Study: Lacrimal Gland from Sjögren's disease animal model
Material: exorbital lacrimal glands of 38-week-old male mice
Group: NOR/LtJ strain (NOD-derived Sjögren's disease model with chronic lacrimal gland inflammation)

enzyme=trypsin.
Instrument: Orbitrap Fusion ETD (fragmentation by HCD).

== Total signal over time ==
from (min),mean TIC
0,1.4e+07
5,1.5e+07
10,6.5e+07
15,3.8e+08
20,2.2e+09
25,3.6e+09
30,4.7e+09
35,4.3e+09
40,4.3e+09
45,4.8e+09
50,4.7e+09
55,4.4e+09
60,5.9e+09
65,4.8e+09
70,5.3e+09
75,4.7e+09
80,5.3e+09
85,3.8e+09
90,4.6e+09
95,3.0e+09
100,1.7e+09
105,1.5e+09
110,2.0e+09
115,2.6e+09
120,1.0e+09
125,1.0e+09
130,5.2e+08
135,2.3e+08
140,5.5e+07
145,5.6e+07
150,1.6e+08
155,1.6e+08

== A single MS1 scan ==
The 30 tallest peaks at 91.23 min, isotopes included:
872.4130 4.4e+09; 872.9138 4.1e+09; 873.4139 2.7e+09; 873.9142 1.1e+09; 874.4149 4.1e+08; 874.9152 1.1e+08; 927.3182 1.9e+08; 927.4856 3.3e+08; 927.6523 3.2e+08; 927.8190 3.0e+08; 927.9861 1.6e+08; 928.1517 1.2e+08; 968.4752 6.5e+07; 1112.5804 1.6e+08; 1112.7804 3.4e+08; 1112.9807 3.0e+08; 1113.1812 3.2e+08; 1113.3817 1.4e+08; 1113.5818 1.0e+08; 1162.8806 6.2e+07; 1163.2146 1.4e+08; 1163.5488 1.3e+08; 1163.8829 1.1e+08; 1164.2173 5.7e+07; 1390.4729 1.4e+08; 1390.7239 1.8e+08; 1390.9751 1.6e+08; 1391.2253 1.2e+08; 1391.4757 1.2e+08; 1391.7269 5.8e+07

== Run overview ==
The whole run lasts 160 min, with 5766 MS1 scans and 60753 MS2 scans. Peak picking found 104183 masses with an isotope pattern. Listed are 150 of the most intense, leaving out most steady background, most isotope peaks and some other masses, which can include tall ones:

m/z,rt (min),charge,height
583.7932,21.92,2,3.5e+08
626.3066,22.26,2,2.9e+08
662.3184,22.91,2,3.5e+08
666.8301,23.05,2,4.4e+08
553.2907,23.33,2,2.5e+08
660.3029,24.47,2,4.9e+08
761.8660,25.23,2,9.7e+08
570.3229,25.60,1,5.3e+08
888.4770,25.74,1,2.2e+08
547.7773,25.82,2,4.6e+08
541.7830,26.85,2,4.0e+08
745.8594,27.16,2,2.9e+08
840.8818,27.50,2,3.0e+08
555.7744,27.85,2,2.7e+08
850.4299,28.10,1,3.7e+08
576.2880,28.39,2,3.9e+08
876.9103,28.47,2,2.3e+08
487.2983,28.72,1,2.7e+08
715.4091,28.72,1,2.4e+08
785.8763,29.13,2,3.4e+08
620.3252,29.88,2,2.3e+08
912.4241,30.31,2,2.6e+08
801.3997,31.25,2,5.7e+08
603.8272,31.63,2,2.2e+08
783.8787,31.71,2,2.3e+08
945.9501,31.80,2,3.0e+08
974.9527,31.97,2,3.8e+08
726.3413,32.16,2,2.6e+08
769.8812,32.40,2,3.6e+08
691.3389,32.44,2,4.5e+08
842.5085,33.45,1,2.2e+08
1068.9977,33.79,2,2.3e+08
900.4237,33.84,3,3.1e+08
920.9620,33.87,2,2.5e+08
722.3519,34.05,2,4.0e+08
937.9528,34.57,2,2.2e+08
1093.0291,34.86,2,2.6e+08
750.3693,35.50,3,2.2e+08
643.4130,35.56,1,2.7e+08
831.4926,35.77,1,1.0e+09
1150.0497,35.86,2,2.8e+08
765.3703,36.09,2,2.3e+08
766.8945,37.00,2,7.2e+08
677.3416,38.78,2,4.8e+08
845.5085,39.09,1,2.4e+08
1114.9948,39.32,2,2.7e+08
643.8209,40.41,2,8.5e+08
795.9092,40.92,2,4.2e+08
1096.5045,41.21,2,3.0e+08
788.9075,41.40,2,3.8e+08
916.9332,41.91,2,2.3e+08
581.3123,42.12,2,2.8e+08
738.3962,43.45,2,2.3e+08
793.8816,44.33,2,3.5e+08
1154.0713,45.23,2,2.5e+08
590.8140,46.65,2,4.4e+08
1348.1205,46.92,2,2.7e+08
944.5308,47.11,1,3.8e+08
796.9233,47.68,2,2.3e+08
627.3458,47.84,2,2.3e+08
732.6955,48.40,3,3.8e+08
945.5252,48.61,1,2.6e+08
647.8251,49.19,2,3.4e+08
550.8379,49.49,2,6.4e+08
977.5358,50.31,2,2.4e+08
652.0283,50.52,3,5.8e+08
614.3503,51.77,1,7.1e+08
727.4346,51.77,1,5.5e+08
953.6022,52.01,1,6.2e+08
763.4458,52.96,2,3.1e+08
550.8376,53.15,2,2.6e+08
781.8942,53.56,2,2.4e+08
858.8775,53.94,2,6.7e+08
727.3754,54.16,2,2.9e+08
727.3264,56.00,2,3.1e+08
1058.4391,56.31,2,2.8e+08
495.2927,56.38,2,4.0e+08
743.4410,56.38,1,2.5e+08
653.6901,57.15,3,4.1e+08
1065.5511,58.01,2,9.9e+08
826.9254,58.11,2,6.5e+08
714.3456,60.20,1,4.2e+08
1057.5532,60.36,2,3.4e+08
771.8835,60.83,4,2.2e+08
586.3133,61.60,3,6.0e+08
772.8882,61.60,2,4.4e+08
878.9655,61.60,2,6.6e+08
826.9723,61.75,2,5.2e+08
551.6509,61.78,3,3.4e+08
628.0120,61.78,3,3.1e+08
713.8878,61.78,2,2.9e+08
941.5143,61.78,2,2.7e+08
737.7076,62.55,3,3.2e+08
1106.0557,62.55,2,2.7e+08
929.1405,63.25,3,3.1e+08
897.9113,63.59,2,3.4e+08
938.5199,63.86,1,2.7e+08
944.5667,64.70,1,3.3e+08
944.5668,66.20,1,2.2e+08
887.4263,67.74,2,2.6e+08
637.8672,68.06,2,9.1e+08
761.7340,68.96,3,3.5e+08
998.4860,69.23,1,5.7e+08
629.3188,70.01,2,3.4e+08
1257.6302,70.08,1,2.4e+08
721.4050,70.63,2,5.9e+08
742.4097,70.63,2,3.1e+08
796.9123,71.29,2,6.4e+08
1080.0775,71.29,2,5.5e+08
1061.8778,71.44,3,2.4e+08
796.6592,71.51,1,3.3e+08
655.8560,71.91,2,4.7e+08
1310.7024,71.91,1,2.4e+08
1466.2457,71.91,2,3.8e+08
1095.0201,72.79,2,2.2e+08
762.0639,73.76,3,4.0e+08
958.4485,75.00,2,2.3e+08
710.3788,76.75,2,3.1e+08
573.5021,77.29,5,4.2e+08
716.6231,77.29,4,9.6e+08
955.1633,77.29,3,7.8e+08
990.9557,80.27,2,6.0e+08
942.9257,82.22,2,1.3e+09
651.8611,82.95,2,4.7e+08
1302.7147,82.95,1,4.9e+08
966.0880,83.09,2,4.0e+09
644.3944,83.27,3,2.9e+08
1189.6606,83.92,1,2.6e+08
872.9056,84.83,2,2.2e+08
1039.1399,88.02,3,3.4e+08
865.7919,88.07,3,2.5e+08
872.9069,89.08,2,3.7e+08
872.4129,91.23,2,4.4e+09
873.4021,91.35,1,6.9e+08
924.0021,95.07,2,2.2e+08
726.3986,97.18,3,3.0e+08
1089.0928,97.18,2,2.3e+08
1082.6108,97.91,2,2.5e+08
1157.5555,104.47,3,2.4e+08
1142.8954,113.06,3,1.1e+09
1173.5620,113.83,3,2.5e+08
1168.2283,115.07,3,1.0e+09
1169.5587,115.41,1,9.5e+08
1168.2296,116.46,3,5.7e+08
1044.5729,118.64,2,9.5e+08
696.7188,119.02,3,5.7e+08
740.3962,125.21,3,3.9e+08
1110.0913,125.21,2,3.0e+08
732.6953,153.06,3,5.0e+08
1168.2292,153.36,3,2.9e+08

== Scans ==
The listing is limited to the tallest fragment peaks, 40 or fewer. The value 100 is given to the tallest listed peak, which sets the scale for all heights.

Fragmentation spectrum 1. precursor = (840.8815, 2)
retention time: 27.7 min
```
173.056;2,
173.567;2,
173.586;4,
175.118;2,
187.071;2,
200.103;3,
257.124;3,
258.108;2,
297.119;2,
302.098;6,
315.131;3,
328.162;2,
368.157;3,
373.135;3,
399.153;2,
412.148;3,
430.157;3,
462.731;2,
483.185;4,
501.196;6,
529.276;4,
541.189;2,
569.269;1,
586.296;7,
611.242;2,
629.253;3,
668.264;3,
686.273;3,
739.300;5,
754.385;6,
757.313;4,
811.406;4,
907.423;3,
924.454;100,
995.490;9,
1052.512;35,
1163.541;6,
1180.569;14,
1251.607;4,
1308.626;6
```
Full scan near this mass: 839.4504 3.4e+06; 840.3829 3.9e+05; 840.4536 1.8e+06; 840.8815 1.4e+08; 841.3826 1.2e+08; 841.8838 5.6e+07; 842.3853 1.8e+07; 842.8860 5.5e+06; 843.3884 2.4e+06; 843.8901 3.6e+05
Assigned peaks:
| m/z | ion |
|---|---|
| 924.45 | y6 |
| 1052.51 | y7 |
| 739.30 | b7-H2O |
| 757.31 | b7 |
| 907.42 | y6-NH3 |
| 629.25 | b6 |
| 187.07 | b2 |
| 175.12 | y1 |
| 462.73 | y6++ |
| 611.24 | b6-H2O |
Match: DAPEDTQYFLYYR [low, 50%]

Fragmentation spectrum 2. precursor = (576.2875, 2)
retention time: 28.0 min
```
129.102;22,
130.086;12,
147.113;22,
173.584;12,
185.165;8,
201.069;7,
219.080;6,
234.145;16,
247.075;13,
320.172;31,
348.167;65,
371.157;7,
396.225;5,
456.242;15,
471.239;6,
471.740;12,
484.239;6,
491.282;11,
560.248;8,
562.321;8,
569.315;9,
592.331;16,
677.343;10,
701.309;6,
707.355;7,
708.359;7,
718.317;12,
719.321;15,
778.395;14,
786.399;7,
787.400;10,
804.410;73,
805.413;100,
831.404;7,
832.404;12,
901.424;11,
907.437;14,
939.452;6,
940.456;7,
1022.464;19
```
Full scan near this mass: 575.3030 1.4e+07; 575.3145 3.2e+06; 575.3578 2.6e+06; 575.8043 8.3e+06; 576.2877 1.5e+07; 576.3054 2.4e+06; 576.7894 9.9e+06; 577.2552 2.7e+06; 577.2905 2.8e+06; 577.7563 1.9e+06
Assigned peaks:
| m/z | ion |
|---|---|
| 804.41 | y8 |
| 348.17 | b3 |
| 320.17 | a3 |
| 147.11 | y1 |
| 129.10 | y1-H2O |
| 592.33 | y6 |
| 234.15 | y2 |
| 718.32 | b7 |
| 130.09 | y1-NH3 |
| 491.28 | y5 |
| 560.25 | b5 |
| 831.40 | b8 |
| 786.40 | y8-H2O |
| 707.36 | y7 |
| 371.16 | PDTG internal |
| 484.24 | PDTGI internal |
| 471.24 | y9++ |
Match: [-17.0265]-QVHPDTGISSK [high, 99%]
Looks chimeric with: MDETDASSAVK, charge 2, m/z 577.26; its peaks: b2 247.08, y6 562.32, y7 677.34, y8 778.40, y9 907.44, y10 1022.46

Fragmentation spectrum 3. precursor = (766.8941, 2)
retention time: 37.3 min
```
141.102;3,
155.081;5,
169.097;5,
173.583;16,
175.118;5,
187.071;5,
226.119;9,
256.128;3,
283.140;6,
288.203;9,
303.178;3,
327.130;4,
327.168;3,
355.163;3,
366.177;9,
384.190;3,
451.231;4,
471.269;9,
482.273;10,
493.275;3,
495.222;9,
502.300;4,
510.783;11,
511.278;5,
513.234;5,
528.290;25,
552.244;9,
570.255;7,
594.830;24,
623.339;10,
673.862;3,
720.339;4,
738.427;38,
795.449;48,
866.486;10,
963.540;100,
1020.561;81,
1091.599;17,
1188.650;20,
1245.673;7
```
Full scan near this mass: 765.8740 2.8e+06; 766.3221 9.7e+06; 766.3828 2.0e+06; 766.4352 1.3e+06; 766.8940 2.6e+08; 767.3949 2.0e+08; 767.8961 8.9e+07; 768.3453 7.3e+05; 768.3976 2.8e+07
Assigned peaks:
| m/z | ion |
|---|---|
| 963.54 | y11 |
| 1020.56 | y12 |
| 795.45 | y9 |
| 738.43 | y8 |
| 528.29 | y6 |
| 594.83 | y14++ |
| 1188.65 | y14 |
| 1091.60 | y13 |
| 510.78 | y12++ |
| 482.27 | y11++ |
| 866.49 | y10 |
| 623.34 | y15++ |
| 495.22 | b6-H2O |
| 552.24 | b7-H2O |
| 471.27 | y5 |
| 226.12 | GPA internal |
| 1245.67 | y15 |
| 570.26 | b7 |
| 283.14 | GPAG internal |
| 155.08 | GP internal |
| 187.07 | b2 |
| 513.23 | b6 |
| 175.12 | y1 |
| 169.10 | PA internal |
| 720.34 | b9-H2O |
| 327.13 | b4-H2O |
| 451.23 | PAGPAG internal |
| 256.13 | TGP internal |
| 303.18 | y3 |
| 141.10 | PA-CO internal |
| 673.86 | y16++ |
| 493.28 | PAGPIG internal |
| 327.17 | TGPA internal |
Match: GETGPAGPAGPIGPAGAR [high, 99%]

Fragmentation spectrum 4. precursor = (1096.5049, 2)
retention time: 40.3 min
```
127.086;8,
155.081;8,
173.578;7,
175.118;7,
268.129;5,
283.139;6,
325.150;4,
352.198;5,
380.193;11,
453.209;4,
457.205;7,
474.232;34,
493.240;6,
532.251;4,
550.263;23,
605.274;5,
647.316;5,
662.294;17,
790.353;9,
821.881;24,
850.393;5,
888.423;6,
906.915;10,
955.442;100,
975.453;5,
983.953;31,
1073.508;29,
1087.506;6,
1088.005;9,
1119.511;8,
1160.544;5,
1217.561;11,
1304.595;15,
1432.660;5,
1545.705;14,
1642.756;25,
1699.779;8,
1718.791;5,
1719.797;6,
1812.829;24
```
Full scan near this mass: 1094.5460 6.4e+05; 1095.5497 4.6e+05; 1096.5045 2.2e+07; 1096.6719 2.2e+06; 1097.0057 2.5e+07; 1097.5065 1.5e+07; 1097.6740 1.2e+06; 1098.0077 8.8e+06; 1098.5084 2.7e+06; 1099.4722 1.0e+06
Assigned peaks:
| m/z | ion |
|---|---|
| 955.44 | y20++ |
| 474.23 | y4 |
| 983.95 | y21++ |
| 1073.51 | y10 |
| 1642.76 | y17 |
| 1812.83 | y19 |
| 821.88 | y17++ |
| 550.26 | b7 |
| 662.29 | y6 |
| 1304.60 | y13 |
| 1545.71 | y16 |
| 380.19 | b5 |
| 1217.56 | y12 |
| 906.92 | y19++ |
| 1088.01 | prec-NH3++ |
| 790.35 | y7 |
| 1699.78 | y18 |
| 127.09 | a2 |
| 1119.51 | b14 |
| 155.08 | b2 |
| 457.21 | y4-NH3 |
| 175.12 | y1 |
| 283.14 | b4 |
| 888.42 | b11 |
| 493.24 | b6 |
| 1719.80 | b20 M+1 |
| 1087.51 | prec-H2O++ |
| 1160.54 | y11 |
| 647.32 | b8 |
| 975.45 | b12 |
| 268.13 | GPP[+15.9949] internal |
| 1718.79 | b20 |
| 1432.66 | y15 |
| 605.27 | y5 |
| 850.39 | y18++ |
| 352.20 | a5 |
| 532.25 | b7-H2O |
| 325.15 | GPP[+15.9949]G internal |
Match: GPAGPP[+15.9949]GPP[+15.9949]GASGSP[+15.9949]GLQGMP[+15.9949]GER [medium, 75%]

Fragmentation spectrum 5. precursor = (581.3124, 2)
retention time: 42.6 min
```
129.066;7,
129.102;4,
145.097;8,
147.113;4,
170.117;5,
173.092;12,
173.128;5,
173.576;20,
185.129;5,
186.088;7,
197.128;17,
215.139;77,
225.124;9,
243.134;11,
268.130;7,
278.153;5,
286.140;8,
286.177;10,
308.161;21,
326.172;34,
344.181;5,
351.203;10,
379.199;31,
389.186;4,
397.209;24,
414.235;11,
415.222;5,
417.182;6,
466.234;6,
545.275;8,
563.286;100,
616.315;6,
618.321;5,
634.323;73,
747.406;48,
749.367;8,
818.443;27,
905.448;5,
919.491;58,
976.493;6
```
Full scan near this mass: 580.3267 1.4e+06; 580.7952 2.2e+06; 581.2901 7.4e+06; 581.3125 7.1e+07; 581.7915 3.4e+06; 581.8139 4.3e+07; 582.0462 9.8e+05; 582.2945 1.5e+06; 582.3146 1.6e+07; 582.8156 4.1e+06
Assigned peaks:
| m/z | ion |
|---|---|
| 563.29 | y5 |
| 215.14 | a2 |
| 634.32 | y6 |
| 919.49 | y9 |
| 747.41 | y7 |
| 326.17 | b3-H2O |
| 379.20 | y3 |
| 818.44 | y8 |
| 397.21 | b4-H2O |
| 173.09 | TA internal |
| 243.13 | b2 |
| 286.18 | ITA internal |
| 225.12 | b2-H2O |
| 145.10 | TA-CO internal |
| 545.28 | y5-H2O |
| 286.14 | PST internal |
| 268.13 | PST-H2O internal |
| 466.23 | y4 |
| 417.18 | PSTM internal |
| 616.32 | y6-H2O |
| 278.15 | y2 |
| 415.22 | b4 |
| 344.18 | b3 |
| 185.13 | AL internal |
| 129.10 | y1-H2O |
| 147.11 | y1 |
Match: EITALAPSTMK [high, 99%]

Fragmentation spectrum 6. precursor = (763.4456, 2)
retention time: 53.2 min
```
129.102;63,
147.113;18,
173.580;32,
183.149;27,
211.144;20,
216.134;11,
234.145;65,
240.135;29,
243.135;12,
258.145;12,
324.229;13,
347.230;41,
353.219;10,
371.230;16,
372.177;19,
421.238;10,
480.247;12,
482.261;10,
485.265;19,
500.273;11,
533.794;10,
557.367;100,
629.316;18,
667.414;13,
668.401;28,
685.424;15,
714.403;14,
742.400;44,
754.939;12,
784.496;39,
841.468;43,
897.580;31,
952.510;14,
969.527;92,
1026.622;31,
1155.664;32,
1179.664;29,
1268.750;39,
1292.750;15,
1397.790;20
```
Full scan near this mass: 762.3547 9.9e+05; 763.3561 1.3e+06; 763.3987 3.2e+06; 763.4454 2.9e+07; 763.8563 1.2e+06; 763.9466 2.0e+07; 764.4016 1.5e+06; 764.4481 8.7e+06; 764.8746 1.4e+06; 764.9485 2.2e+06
Assigned peaks:
| m/z | ion |
|---|---|
| 557.37 | y5 |
| 969.53 | b8 |
| 234.15 | y2 |
| 129.10 | y1-H2O |
| 742.40 | b6 |
| 841.47 | b7 |
| 347.23 | y3 |
| 784.50 | y7 |
| 1268.75 | y11 |
| 1155.66 | y10 |
| 1026.62 | y9 |
| 897.58 | y8 |
| 1179.66 | b10 |
| 240.14 | b2-H2O |
| 668.40 | y6-NH3 |
| 183.15 | PI-CO internal |
| 211.14 | PI internal |
| 1397.79 | y12 |
| 485.27 | b8++ |
| 372.18 | ELE internal |
| 147.11 | y1 |
| 629.32 | b5 |
| 371.23 | b3 |
| 685.42 | y6 |
| 1292.75 | b11 |
| 952.51 | b8-NH3 |
| 714.40 | a6 |
| 324.23 | PII internal |
| 667.41 | y6-H2O |
| 243.14 | EL internal |
| 258.15 | b2 |
| 754.94 | prec-NH3++ |
| 500.27 | b4 |
| 216.13 | y2-H2O |
| 533.79 | b9++ |
| 353.22 | b3-H2O |
| 421.24 | b7++ |
| 482.26 | b4-H2O |
Match: KELEEIVQPIISK [high, 99%]

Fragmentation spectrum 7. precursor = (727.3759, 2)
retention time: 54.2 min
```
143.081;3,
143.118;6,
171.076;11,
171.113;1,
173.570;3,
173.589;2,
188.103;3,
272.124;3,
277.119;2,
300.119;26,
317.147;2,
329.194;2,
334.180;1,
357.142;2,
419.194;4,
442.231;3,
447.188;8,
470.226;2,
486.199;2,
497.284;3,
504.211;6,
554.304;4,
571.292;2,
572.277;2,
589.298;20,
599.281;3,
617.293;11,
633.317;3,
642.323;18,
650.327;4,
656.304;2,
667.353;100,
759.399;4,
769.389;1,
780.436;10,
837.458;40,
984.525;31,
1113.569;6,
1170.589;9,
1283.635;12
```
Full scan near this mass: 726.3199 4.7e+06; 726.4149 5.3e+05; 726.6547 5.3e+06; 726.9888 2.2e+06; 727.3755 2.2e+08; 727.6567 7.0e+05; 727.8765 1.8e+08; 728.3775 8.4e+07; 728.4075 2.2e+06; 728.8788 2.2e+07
Assigned peaks:
| m/z | ion |
|---|---|
| 667.35 | y7 |
| 837.46 | y9 |
| 984.53 | y10 |
| 300.12 | P[+15.9949]GE internal |
| 589.30 | a6 |
| 642.32 | y13++ |
| 1283.64 | y13 |
| 171.08 | P[+15.9949]G internal |
| 617.29 | b6 |
| 780.44 | y8 |
| 1170.59 | y12 |
| 447.19 | P[+15.9949]GEF internal |
| 504.21 | P[+15.9949]GEFG internal |
| 1113.57 | y11 |
| 143.12 | a2 |
| 554.30 | y6 |
| 650.33 | y7-NH3 |
| 143.08 | P[+15.9949]G-CO internal |
| 633.32 | y13-H2O++ |
| 442.23 | a5 |
| 497.28 | y5 |
| 599.28 | b6-H2O |
| 470.23 | b5 |
| 329.19 | y3 |
| 277.12 | EF internal |
| 656.30 | b7-H2O |
| 769.39 | b8-H2O |
| 334.18 | y7++ |
| 171.11 | b2 |
Match: GLP[+15.9949]GEFGLP[+15.9949]GPAGPR [fairly high, 90%]

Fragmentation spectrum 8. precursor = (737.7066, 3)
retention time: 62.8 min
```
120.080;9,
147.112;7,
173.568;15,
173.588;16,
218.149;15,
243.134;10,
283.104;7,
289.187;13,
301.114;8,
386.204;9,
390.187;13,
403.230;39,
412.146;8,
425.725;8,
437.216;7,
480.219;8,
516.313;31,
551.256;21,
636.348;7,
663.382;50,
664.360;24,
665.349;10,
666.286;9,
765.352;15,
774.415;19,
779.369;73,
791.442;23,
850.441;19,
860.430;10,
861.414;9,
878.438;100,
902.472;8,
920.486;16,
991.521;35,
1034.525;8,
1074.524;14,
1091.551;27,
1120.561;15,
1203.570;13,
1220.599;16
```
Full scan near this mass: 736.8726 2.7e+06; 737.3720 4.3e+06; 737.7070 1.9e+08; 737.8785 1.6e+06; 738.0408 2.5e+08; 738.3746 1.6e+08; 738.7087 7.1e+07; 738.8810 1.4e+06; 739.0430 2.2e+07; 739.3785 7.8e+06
Assigned peaks:
| m/z | ion |
|---|---|
| 878.44 | b8 |
| 779.37 | b7 |
| 663.38 | y6 |
| 403.23 | y4 |
| 991.52 | b9 |
| 516.31 | y5 |
| 1091.55 | y10 |
| 791.44 | y7 |
| 551.26 | b5 |
| 774.42 | y7-NH3 |
| 850.44 | a8 |
| 1220.60 | y11 |
| 920.49 | y8 |
| 1120.56 | b10 |
| 218.15 | y2 |
| 1074.52 | y10-NH3 |
| 1203.57 | y11-NH3 |
| 289.19 | y3 |
| 390.19 | b7++ |
| 243.13 | LE internal |
| 860.43 | b8-H2O |
| 861.41 | b8-NH3 |
| 120.08 | F immonium |
| 386.20 | y4-NH3 |
| 1034.53 | y9 |
| 480.22 | HNID internal |
| 902.47 | y8-H2O |
| 301.11 | EGN internal |
| 147.11 | y1 |
| 283.10 | EGN-H2O internal |
| 437.22 | b4 |
Match: LGEHNIDVLEGNEQFINAAK [high, 99%]

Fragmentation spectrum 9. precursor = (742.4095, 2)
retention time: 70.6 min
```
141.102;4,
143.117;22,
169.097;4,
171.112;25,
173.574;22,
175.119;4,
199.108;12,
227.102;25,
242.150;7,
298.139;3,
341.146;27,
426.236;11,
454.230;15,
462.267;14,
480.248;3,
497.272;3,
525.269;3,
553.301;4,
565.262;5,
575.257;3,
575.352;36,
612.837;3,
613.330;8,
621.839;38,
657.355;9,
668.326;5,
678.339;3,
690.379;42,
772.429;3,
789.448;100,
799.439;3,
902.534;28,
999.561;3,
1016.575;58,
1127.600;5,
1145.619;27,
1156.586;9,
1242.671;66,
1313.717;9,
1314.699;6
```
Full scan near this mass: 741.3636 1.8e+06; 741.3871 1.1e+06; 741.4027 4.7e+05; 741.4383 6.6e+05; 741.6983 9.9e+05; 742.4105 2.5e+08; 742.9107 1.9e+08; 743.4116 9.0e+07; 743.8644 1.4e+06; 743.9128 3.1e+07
Assigned peaks:
| m/z | ion |
|---|---|
| 789.45 | y7 |
| 1242.67 | y11 |
| 1016.58 | y9 |
| 690.38 | y6 |
| 621.84 | y11++ |
| 575.35 | y5 |
| 902.53 | y8 |
| 341.15 | PEN internal |
| 1145.62 | y10 |
| 171.11 | b2 |
| 227.10 | PE internal |
| 143.12 | a2 |
| 454.23 | PENI internal |
| 462.27 | y4 |
| 199.11 | PE-CO internal |
| 657.36 | y12++ |
| 1313.72 | y12 |
| 613.33 | y11-NH3++ |
| 242.15 | b3 |
| 1127.60 | y10-H2O |
| 565.26 | b6-NH3 |
| 668.33 | PENIVD internal |
| 169.10 | AP internal |
| 175.12 | y1 |
| 141.10 | AP-CO internal |
| 553.30 | PENIV internal |
| 298.14 | APE internal |
| 612.84 | y11-H2O++ |
| 772.43 | y7-NH3 |
Match: GIAPENIVDLSLSR [high, 99%]

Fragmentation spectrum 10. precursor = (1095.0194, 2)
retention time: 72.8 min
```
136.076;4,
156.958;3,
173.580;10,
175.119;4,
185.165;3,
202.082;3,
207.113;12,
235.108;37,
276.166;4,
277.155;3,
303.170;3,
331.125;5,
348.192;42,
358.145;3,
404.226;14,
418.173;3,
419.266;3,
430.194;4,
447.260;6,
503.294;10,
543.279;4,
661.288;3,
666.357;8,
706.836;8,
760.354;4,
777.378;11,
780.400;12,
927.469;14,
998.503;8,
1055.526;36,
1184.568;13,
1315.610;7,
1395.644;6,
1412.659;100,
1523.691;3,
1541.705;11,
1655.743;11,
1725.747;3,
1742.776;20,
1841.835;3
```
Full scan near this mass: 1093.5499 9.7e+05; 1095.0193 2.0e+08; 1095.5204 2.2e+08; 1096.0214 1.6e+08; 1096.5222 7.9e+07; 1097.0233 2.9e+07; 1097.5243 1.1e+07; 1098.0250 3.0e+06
Assigned peaks:
| m/z | ion |
|---|---|
| 1412.66 | y12 |
| 348.19 | b3 |
| 235.11 | b2 |
| 1055.53 | y9 |
| 1742.78 | y15 |
| 927.47 | y7 |
| 404.23 | y3 |
| 1184.57 | y10 |
| 207.11 | a2 |
| 780.40 | y6 |
| 1541.71 | y13 |
| 777.38 | b7 |
| 1655.74 | y14 |
| 503.29 | y4 |
| 666.36 | y5 |
| 998.50 | y8 |
| 706.84 | y12++ |
| 1315.61 | y11 |
| 1395.64 | y12-NH3 |
| 447.26 | b4 |
| 331.13 | SNE internal |
| 276.17 | y2 |
| 136.08 | Y immonium |
| 175.12 | y1 |
| 430.19 | VSNE internal |
| 760.35 | b7-NH3 |
| 419.27 | a4 |
| 1523.69 | b14 |
| 358.15 | EPM internal |
| 1841.84 | y16 |
| 1725.75 | y15-NH3 |
| 202.08 | SN internal |
| 277.16 | YL internal |
Match: AYLVSNEPMEGAFNYVQTR [high, 99%]

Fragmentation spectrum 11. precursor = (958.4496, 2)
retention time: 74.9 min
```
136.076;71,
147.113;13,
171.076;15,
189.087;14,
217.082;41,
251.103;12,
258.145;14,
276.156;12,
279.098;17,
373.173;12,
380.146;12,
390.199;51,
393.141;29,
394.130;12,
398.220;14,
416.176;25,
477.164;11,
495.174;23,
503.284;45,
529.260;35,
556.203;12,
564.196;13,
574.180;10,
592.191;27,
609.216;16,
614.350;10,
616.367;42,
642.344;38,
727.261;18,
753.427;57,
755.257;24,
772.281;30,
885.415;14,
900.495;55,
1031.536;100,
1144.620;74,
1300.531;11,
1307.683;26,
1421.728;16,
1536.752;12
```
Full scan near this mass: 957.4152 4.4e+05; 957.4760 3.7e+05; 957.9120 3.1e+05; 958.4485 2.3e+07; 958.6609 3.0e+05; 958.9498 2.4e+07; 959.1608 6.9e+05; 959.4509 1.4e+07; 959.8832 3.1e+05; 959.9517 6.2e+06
Assigned peaks:
| m/z | ion |
|---|---|
| 1031.54 | y8 |
| 1144.62 | y9 |
| 136.08 | Y immonium |
| 753.43 | y6 |
| 900.50 | y7 |
| 390.20 | y3 |
| 503.28 | y4 |
| 616.37 | y5 |
| 217.08 | b2 |
| 529.26 | IMFH internal |
| 772.28 | b6 |
| 393.14 | YDN internal |
| 592.19 | b5-NH3 |
| 1307.68 | y10 |
| 416.18 | MFH internal |
| 755.26 | b6-NH3 |
| 495.17 | b4 |
| 279.10 | DY internal |
| 609.22 | b5 |
| 1421.73 | y11 |
| 398.22 | FHL internal |
| 189.09 | a2 |
| 258.15 | y2-H2O |
| 147.11 | y1 |
| 373.17 | y3-NH3 |
| 1536.75 | y12 |
| 380.15 | b3 |
| 276.16 | y2 |
| 556.20 | YDNY internal |
| 251.10 | DY-CO internal |
| 477.16 | b4-H2O |
| 1300.53 | b10 |
Match: TDYDNYIMFHLINEK [high, 99%]

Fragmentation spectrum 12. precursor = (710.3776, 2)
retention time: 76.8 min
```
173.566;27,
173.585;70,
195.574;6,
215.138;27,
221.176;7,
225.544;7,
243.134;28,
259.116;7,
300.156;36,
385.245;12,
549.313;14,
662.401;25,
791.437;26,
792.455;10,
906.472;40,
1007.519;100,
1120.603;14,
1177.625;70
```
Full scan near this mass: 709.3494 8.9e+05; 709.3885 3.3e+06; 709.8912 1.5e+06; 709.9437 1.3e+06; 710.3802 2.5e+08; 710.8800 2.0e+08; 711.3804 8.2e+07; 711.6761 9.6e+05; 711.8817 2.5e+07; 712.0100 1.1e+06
Assigned peaks:
| m/z | ion |
|---|---|
| 1007.52 | y8 |
| 1177.63 | y10 |
| 906.47 | y7 |
| 300.16 | b3 |
| 243.13 | b2 |
| 215.14 | a2 |
| 791.44 | y6 |
| 662.40 | y5 |
| 549.31 | y4 |
| 1120.60 | y9 |
Match: LEGLTDEINFLR [high, 99%]

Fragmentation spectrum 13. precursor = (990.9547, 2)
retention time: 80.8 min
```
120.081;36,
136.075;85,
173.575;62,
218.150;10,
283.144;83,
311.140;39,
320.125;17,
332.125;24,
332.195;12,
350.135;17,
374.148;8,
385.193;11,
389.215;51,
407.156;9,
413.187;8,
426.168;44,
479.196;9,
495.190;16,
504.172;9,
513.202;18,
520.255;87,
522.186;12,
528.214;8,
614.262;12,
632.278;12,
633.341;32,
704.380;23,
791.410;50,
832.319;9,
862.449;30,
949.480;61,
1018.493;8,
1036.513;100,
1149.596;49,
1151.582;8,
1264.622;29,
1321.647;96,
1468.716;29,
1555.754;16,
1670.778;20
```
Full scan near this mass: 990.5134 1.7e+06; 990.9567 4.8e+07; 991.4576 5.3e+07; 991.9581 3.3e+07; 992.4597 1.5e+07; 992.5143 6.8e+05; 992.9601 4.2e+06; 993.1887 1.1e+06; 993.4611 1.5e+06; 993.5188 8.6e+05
Assigned peaks:
| m/z | ion |
|---|---|
| 1036.51 | y11 |
| 1321.65 | y14 |
| 520.26 | y5 |
| 136.08 | Y immonium |
| 283.14 | a2 |
| 949.48 | y10 |
| 389.22 | y4 |
| 791.41 | y8 |
| 1149.60 | y12 |
| 426.17 | b3 |
| 311.14 | b2 |
| 120.08 | F immonium |
| 633.34 | y6 |
| 862.45 | y9 |
| 1468.72 | y15 |
| 1264.62 | y13 |
| 332.13 | FDS-H2O internal |
| 704.38 | y7 |
| 1670.78 | y17 |
| 513.20 | b4 |
| 350.14 | FDS internal |
| 320.13 | FGD internal |
| 495.19 | b4-H2O |
| 1555.75 | y16 |
| 332.20 | y3 |
| 218.15 | y2 |
| 407.16 | DSFG internal |
| 832.32 | b7 |
| 374.15 | MGNA internal |
| 1018.49 | y11-H2O |
Match: YFDSFGDLSSASAIMGNAK [high, 99%]

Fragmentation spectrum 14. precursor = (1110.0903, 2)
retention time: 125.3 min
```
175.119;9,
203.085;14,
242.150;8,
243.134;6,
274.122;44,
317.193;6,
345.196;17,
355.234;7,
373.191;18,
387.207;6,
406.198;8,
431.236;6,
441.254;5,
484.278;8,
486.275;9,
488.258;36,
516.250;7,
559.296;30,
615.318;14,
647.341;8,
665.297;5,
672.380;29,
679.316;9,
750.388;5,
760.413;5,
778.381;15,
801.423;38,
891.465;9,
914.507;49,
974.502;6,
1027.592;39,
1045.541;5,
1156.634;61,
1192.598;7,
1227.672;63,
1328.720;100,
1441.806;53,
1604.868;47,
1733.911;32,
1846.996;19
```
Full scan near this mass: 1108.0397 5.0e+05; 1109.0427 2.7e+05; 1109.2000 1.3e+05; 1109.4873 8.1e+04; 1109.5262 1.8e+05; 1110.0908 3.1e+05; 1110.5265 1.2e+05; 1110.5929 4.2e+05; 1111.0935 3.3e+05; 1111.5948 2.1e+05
Assigned peaks:
| m/z | ion |
|---|---|
| 1328.72 | y13 |
| 1227.67 | y12 |
| 1156.63 | y11 |
| 1441.81 | y14 |
| 914.51 | y9 |
| 1604.87 | y15 |
| 274.12 | b3 |
| 1027.59 | y10 |
| 801.42 | y8 |
| 488.26 | y5 |
| 1733.91 | y16 |
| 559.30 | y6 |
| 672.38 | y7 |
| 1847.00 | y17 |
| 373.19 | b4 |
| 345.20 | a4 |
| 778.38 | b7 |
| 615.32 | b6 |
| 203.09 | b2 |
| 486.28 | b5 |
| 891.47 | b8 |
| 175.12 | y1 |
| 406.20 | LEY internal |
| 242.15 | AAV internal |
| 355.23 | AAVL internal |
| 1192.60 | b11 |
| 243.13 | LE internal |
| 317.19 | y3 |
| 974.50 | b9-H2O |
| 431.24 | y4 |
| 750.39 | a7 |
| 1045.54 | b10-H2O |
Match: MAAVLEYLTAEILELAGNAAR [high, 99%]

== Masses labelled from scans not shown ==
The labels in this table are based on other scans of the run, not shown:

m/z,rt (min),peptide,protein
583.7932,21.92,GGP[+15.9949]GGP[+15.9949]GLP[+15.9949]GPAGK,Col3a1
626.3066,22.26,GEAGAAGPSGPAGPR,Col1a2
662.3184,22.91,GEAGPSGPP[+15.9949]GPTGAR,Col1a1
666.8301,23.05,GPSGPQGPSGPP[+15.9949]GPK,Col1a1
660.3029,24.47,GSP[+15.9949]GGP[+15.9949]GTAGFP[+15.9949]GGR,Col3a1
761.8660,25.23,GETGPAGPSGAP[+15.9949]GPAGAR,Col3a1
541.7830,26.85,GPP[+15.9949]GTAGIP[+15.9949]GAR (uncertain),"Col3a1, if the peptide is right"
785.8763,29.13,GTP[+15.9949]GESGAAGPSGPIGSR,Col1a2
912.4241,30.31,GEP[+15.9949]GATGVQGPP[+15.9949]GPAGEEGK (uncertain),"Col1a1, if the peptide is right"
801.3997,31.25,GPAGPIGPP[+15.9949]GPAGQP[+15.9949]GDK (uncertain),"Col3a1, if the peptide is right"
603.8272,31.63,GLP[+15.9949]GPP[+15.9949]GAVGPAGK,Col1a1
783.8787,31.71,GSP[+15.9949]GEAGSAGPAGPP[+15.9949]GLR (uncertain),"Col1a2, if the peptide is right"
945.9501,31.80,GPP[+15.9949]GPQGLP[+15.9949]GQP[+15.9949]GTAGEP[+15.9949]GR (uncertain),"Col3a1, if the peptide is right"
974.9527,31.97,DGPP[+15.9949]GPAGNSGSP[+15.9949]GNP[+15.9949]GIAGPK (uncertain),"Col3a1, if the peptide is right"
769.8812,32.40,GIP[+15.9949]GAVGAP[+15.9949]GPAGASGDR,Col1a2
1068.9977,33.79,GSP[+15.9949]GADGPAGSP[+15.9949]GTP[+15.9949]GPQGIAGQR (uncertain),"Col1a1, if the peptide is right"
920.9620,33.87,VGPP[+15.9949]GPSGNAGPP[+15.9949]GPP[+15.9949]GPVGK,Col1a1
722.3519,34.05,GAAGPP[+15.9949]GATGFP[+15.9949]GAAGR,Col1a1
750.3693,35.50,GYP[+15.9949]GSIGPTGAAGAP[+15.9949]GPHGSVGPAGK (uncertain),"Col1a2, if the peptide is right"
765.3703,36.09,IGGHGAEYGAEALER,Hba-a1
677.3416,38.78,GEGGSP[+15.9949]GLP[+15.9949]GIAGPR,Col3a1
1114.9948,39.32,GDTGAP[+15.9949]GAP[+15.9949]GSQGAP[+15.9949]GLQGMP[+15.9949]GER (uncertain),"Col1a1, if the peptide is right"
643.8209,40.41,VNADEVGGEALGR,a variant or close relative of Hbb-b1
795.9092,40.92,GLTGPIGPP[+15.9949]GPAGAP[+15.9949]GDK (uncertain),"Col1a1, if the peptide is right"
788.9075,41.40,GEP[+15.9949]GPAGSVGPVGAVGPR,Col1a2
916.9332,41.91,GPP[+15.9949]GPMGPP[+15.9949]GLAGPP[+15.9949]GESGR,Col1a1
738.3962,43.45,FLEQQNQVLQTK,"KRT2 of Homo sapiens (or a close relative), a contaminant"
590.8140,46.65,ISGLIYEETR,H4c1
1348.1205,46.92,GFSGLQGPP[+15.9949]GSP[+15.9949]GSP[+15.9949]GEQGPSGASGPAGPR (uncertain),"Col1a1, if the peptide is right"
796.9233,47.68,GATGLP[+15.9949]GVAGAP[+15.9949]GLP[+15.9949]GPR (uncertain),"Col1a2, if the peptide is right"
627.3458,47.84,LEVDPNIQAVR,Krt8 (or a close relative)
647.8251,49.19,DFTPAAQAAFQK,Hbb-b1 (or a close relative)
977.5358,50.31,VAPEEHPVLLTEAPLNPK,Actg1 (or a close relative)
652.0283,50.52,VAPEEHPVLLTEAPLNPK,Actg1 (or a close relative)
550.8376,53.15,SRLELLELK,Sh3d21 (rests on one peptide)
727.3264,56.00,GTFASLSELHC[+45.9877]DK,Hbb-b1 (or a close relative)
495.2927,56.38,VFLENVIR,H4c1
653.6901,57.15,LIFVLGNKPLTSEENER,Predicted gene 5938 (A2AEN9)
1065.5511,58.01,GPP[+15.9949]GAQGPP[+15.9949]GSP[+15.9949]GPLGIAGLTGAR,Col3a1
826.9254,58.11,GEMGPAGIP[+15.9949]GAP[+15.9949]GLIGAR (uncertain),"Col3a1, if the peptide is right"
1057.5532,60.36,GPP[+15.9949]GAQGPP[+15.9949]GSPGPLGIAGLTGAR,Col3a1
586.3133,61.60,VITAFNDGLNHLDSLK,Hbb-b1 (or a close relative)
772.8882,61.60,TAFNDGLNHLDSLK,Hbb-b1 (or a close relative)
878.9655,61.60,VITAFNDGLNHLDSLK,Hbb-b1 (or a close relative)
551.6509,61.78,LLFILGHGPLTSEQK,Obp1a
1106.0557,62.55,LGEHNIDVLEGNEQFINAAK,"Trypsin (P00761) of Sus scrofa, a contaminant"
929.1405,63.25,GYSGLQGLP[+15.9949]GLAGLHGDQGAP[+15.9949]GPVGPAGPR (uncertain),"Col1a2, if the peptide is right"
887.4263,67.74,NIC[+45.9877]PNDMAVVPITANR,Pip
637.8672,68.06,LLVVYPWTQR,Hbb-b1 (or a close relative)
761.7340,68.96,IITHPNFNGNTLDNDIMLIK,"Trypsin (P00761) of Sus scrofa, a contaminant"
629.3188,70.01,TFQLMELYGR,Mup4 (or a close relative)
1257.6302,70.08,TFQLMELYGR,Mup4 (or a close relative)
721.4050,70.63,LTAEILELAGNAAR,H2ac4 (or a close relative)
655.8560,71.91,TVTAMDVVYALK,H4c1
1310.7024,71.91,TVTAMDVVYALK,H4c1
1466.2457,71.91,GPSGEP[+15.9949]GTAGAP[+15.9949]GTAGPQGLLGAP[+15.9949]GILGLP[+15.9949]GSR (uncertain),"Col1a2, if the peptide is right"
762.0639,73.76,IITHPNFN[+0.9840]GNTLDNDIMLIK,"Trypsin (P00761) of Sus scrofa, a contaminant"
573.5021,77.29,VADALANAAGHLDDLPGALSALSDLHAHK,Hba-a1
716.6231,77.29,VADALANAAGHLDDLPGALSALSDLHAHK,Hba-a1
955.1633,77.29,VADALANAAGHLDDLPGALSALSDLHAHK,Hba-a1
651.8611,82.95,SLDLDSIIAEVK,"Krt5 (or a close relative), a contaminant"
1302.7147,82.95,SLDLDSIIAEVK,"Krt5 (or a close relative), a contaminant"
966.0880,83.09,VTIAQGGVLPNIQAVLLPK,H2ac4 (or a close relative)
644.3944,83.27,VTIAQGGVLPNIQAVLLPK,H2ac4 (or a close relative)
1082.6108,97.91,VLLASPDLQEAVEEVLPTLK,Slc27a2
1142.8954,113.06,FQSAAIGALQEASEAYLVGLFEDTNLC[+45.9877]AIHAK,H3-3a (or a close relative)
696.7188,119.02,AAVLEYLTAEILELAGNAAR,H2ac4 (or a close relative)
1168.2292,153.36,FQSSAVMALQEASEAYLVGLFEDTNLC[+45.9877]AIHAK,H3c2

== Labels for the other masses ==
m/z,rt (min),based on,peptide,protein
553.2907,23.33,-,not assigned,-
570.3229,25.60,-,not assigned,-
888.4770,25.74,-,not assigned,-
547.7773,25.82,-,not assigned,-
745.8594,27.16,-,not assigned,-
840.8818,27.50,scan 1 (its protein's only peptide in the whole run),DAPEDTQYFLYYR (uncertain),"Il5ra, if the peptide is right (rests on one peptide)"
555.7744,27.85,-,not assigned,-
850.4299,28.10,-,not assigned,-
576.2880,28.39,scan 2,[-17.0265]-QVHPDTGISSK,H2bc4 (or a close relative)
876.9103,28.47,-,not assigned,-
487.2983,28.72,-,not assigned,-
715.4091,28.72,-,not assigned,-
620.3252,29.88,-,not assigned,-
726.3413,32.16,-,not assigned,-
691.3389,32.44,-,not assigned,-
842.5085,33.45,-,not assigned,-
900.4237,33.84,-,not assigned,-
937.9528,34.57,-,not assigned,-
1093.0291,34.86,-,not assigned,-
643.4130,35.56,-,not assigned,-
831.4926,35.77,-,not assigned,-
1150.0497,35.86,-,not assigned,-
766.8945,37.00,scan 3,GETGPAGPAGPIGPAGAR,Col1a1
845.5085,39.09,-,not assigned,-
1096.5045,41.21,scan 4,GPAGPP[+15.9949]GPP[+15.9949]GASGSP[+15.9949]GLQGMP[+15.9949]GER (uncertain),"Col3a1, if the peptide is right"
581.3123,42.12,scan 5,EITALAPSTMK,Actg1 (or a close relative)
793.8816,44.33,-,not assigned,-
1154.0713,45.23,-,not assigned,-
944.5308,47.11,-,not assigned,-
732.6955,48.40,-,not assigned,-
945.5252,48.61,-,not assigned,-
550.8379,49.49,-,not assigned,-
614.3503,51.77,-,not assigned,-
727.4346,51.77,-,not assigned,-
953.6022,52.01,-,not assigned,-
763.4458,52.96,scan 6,KELEEIVQPIISK,Hspa5
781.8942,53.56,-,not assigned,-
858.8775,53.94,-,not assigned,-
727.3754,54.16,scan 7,GLP[+15.9949]GEFGLP[+15.9949]GPAGPR,Col1a2
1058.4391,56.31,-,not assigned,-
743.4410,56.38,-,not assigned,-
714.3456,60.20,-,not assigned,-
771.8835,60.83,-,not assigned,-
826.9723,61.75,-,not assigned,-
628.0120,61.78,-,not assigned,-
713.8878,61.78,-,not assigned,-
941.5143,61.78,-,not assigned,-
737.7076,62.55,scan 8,LGEHNIDVLEGNEQFINAAK,"Trypsin (P00761) of Sus scrofa, a contaminant"
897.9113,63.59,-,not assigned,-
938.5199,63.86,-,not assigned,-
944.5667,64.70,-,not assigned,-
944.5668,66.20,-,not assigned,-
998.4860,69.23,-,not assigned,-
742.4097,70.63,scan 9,GIAPENIVDLSLSR,Lcn11
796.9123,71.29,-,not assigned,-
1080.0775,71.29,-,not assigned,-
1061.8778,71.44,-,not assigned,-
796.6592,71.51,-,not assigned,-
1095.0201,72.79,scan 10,AYLVSNEPMEGAFNYVQTR,Pip
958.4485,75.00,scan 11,TDYDNYIMFHLINEK,Mup4
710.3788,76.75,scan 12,LEGLTDEINFLR,Krt8 (or a close relative)
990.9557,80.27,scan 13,YFDSFGDLSSASAIMGNAK,Hbb-b1 (or a close relative)
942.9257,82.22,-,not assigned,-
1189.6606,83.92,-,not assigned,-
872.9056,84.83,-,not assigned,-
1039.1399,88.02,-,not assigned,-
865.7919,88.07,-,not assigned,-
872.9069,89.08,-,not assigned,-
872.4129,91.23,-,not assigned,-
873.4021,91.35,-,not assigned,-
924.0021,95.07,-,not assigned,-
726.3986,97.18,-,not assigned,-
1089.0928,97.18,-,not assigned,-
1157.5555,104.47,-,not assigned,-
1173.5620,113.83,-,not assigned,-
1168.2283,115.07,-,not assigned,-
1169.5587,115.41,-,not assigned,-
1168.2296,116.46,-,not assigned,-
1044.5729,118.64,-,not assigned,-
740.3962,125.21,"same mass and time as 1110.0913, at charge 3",MAAVLEYLTAEILELAGNAAR,Hist2h2aa1 (or a close relative)
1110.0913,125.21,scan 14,MAAVLEYLTAEILELAGNAAR,Hist2h2aa1 (or a close relative)
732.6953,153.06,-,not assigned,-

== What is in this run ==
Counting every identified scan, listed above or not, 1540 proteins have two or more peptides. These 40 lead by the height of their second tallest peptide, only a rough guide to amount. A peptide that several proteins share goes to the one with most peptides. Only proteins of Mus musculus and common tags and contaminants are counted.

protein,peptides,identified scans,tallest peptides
"Collagen alpha-1(III) chain (Col3a1, P08121)",41,150,9.9e+08 9.7e+08 6.5e+08
"Histone H2A type 1-B (H2ac4, C0HKE1) (or a close relative)",31,179,4.0e+09 9.5e+08 5.9e+08
"Hemoglobin subunit beta-1 (Hbb-b1, P02088)",33,196,9.1e+08 8.5e+08 6.2e+08
"Histone H2B type 1-C/E/G (H2bc4, Q6ZWY9) (or a close relative)",12,112,3.4e+09 7.7e+08 3.9e+08
"Actin, cytoplasmic 2 (Actg1, P63260)",45,550,1.0e+09 5.8e+08 2.8e+08
"Collagen alpha-1(I) chain (Col1a1, P11087)",38,182,7.2e+08 4.4e+08 4.2e+08
"Histone H4 (H4c1, P62806)",15,145,4.7e+08 4.4e+08 4.0e+08
"Collagen alpha-2(I) chain (Col1a2, Q01149)",39,124,3.8e+08 3.8e+08 3.6e+08
"Trypsin (P00761, Sus scrofa), a common contaminant",12,40,4.0e+08 3.2e+08 9.9e+07
"Endoplasmic reticulum chaperone BiP (Hspa5, P20029)",39,213,3.1e+08 2.9e+08 1.8e+08
"Major urinary protein 4 (Mup4, P11590)",29,407,3.4e+08 2.3e+08 2.3e+08
"Alpha globin 1 (Hba-a1, Q91VB8)",34,285,9.6e+08 2.3e+08 1.4e+08
"Keratin, type II cytoskeletal 8 (Krt8, P11679)",38,215,3.1e+08 2.3e+08 1.3e+08
"Prolactin-inducible protein homolog (Pip, P02816)",12,257,2.6e+08 2.2e+08 4.0e+07
"Keratin, type I cytoskeletal 18 (Krt18, P05784)",28,122,2.7e+08 2.2e+08 1.7e+08
"Odorant-binding protein 1a (Obp1a, Q9D3H2)",19,178,4.5e+08 2.0e+08 9.1e+07
"ATP synthase F(1) complex catalytic subunit beta, mitochondrial (Atp5f1b, P56480)",33,178,1.9e+08 1.7e+08 1.3e+08
"Protein disulfide-isomerase (P4hb, P09103)",47,452,2.3e+08 1.5e+08 1.4e+08
"Glyceraldehyde-3-phosphate dehydrogenase (Gapdh, P16858)",24,125,2.3e+08 1.5e+08 1.1e+08
"Histone H3.3 (H3-3a, P84244) (or a close relative)",27,159,1.1e+09 1.3e+08 1.2e+08
"Protein disulfide-isomerase A3 (Pdia3, P27773)",34,103,1.7e+08 1.3e+08 9.1e+07
"Keratin, type II cytoskeletal 1 (KRT1, P04264, Homo sapiens), a common contaminant",20,61,1.5e+08 1.2e+08 1.1e+08
"Histone H1.3 (H1-3, P43277)",9,23,5.6e+08 1.2e+08 1.2e+08
"Long-chain fatty acid transport protein 2 (Slc27a2, O35488)",27,151,2.5e+08 1.1e+08 1.0e+08
"Vimentin (Vim, P20152)",27,63,1.1e+08 1.1e+08 6.2e+07
"Predicted gene 5938 (Gm5938, A2AEN9)",16,47,4.1e+08 9.9e+07 4.4e+07
"Protein disulfide-isomerase A6 (Pdia6, Q922R8)",11,28,1.1e+08 9.9e+07 3.8e+07
"Myosin-9 (Myh9, Q8VDD5)",74,145,1.0e+08 9.4e+07 9.3e+07
"ATP synthase F(1) complex subunit alpha, mitochondrial (Atp5f1a, Q03265)",24,83,1.2e+08 9.4e+07 5.2e+07
"Elongation factor 1-alpha 1 (Eef1a1, P10126)",32,257,1.0e+08 9.2e+07 6.5e+07
"Profilin-1 (Pfn1, P62962)",10,134,1.7e+08 8.9e+07 4.4e+07
"Lipocalin 11 (Lcn11, A2BHR2)",11,30,3.1e+08 8.9e+07 6.8e+07
"Secretoglobin family 2B member 2 (Scgb2b2, Q6UGQ3)",4,100,1.8e+08 8.7e+07 1.5e+07
"Heat shock protein HSP 90-beta (Hsp90ab1, P11499)",28,60,1.2e+08 8.3e+07 4.1e+07
"Lipase (Lipo1, F6WYC8)",23,69,1.4e+08 8.2e+07 7.6e+07
"Peroxiredoxin-1 (Prdx1, P35700)",11,25,8.9e+07 8.0e+07 3.4e+07
"Histone H1.4 (H1-4, P43274)",3,9,3.5e+08 7.9e+07 2.9e+06
"Anterior gradient protein 2 homolog (Agr2, O88312)",9,98,1.4e+08 7.8e+07 3.6e+07
"Tubulin alpha-1A chain (Tuba1a, P68369) (or a close relative)",20,59,7.8e+07 7.8e+07 2.9e+07
"Aldehyde dehydrogenase family 3 member A2 (Aldh3a2, P47740)",15,53,8.6e+07 7.4e+07 7.2e+07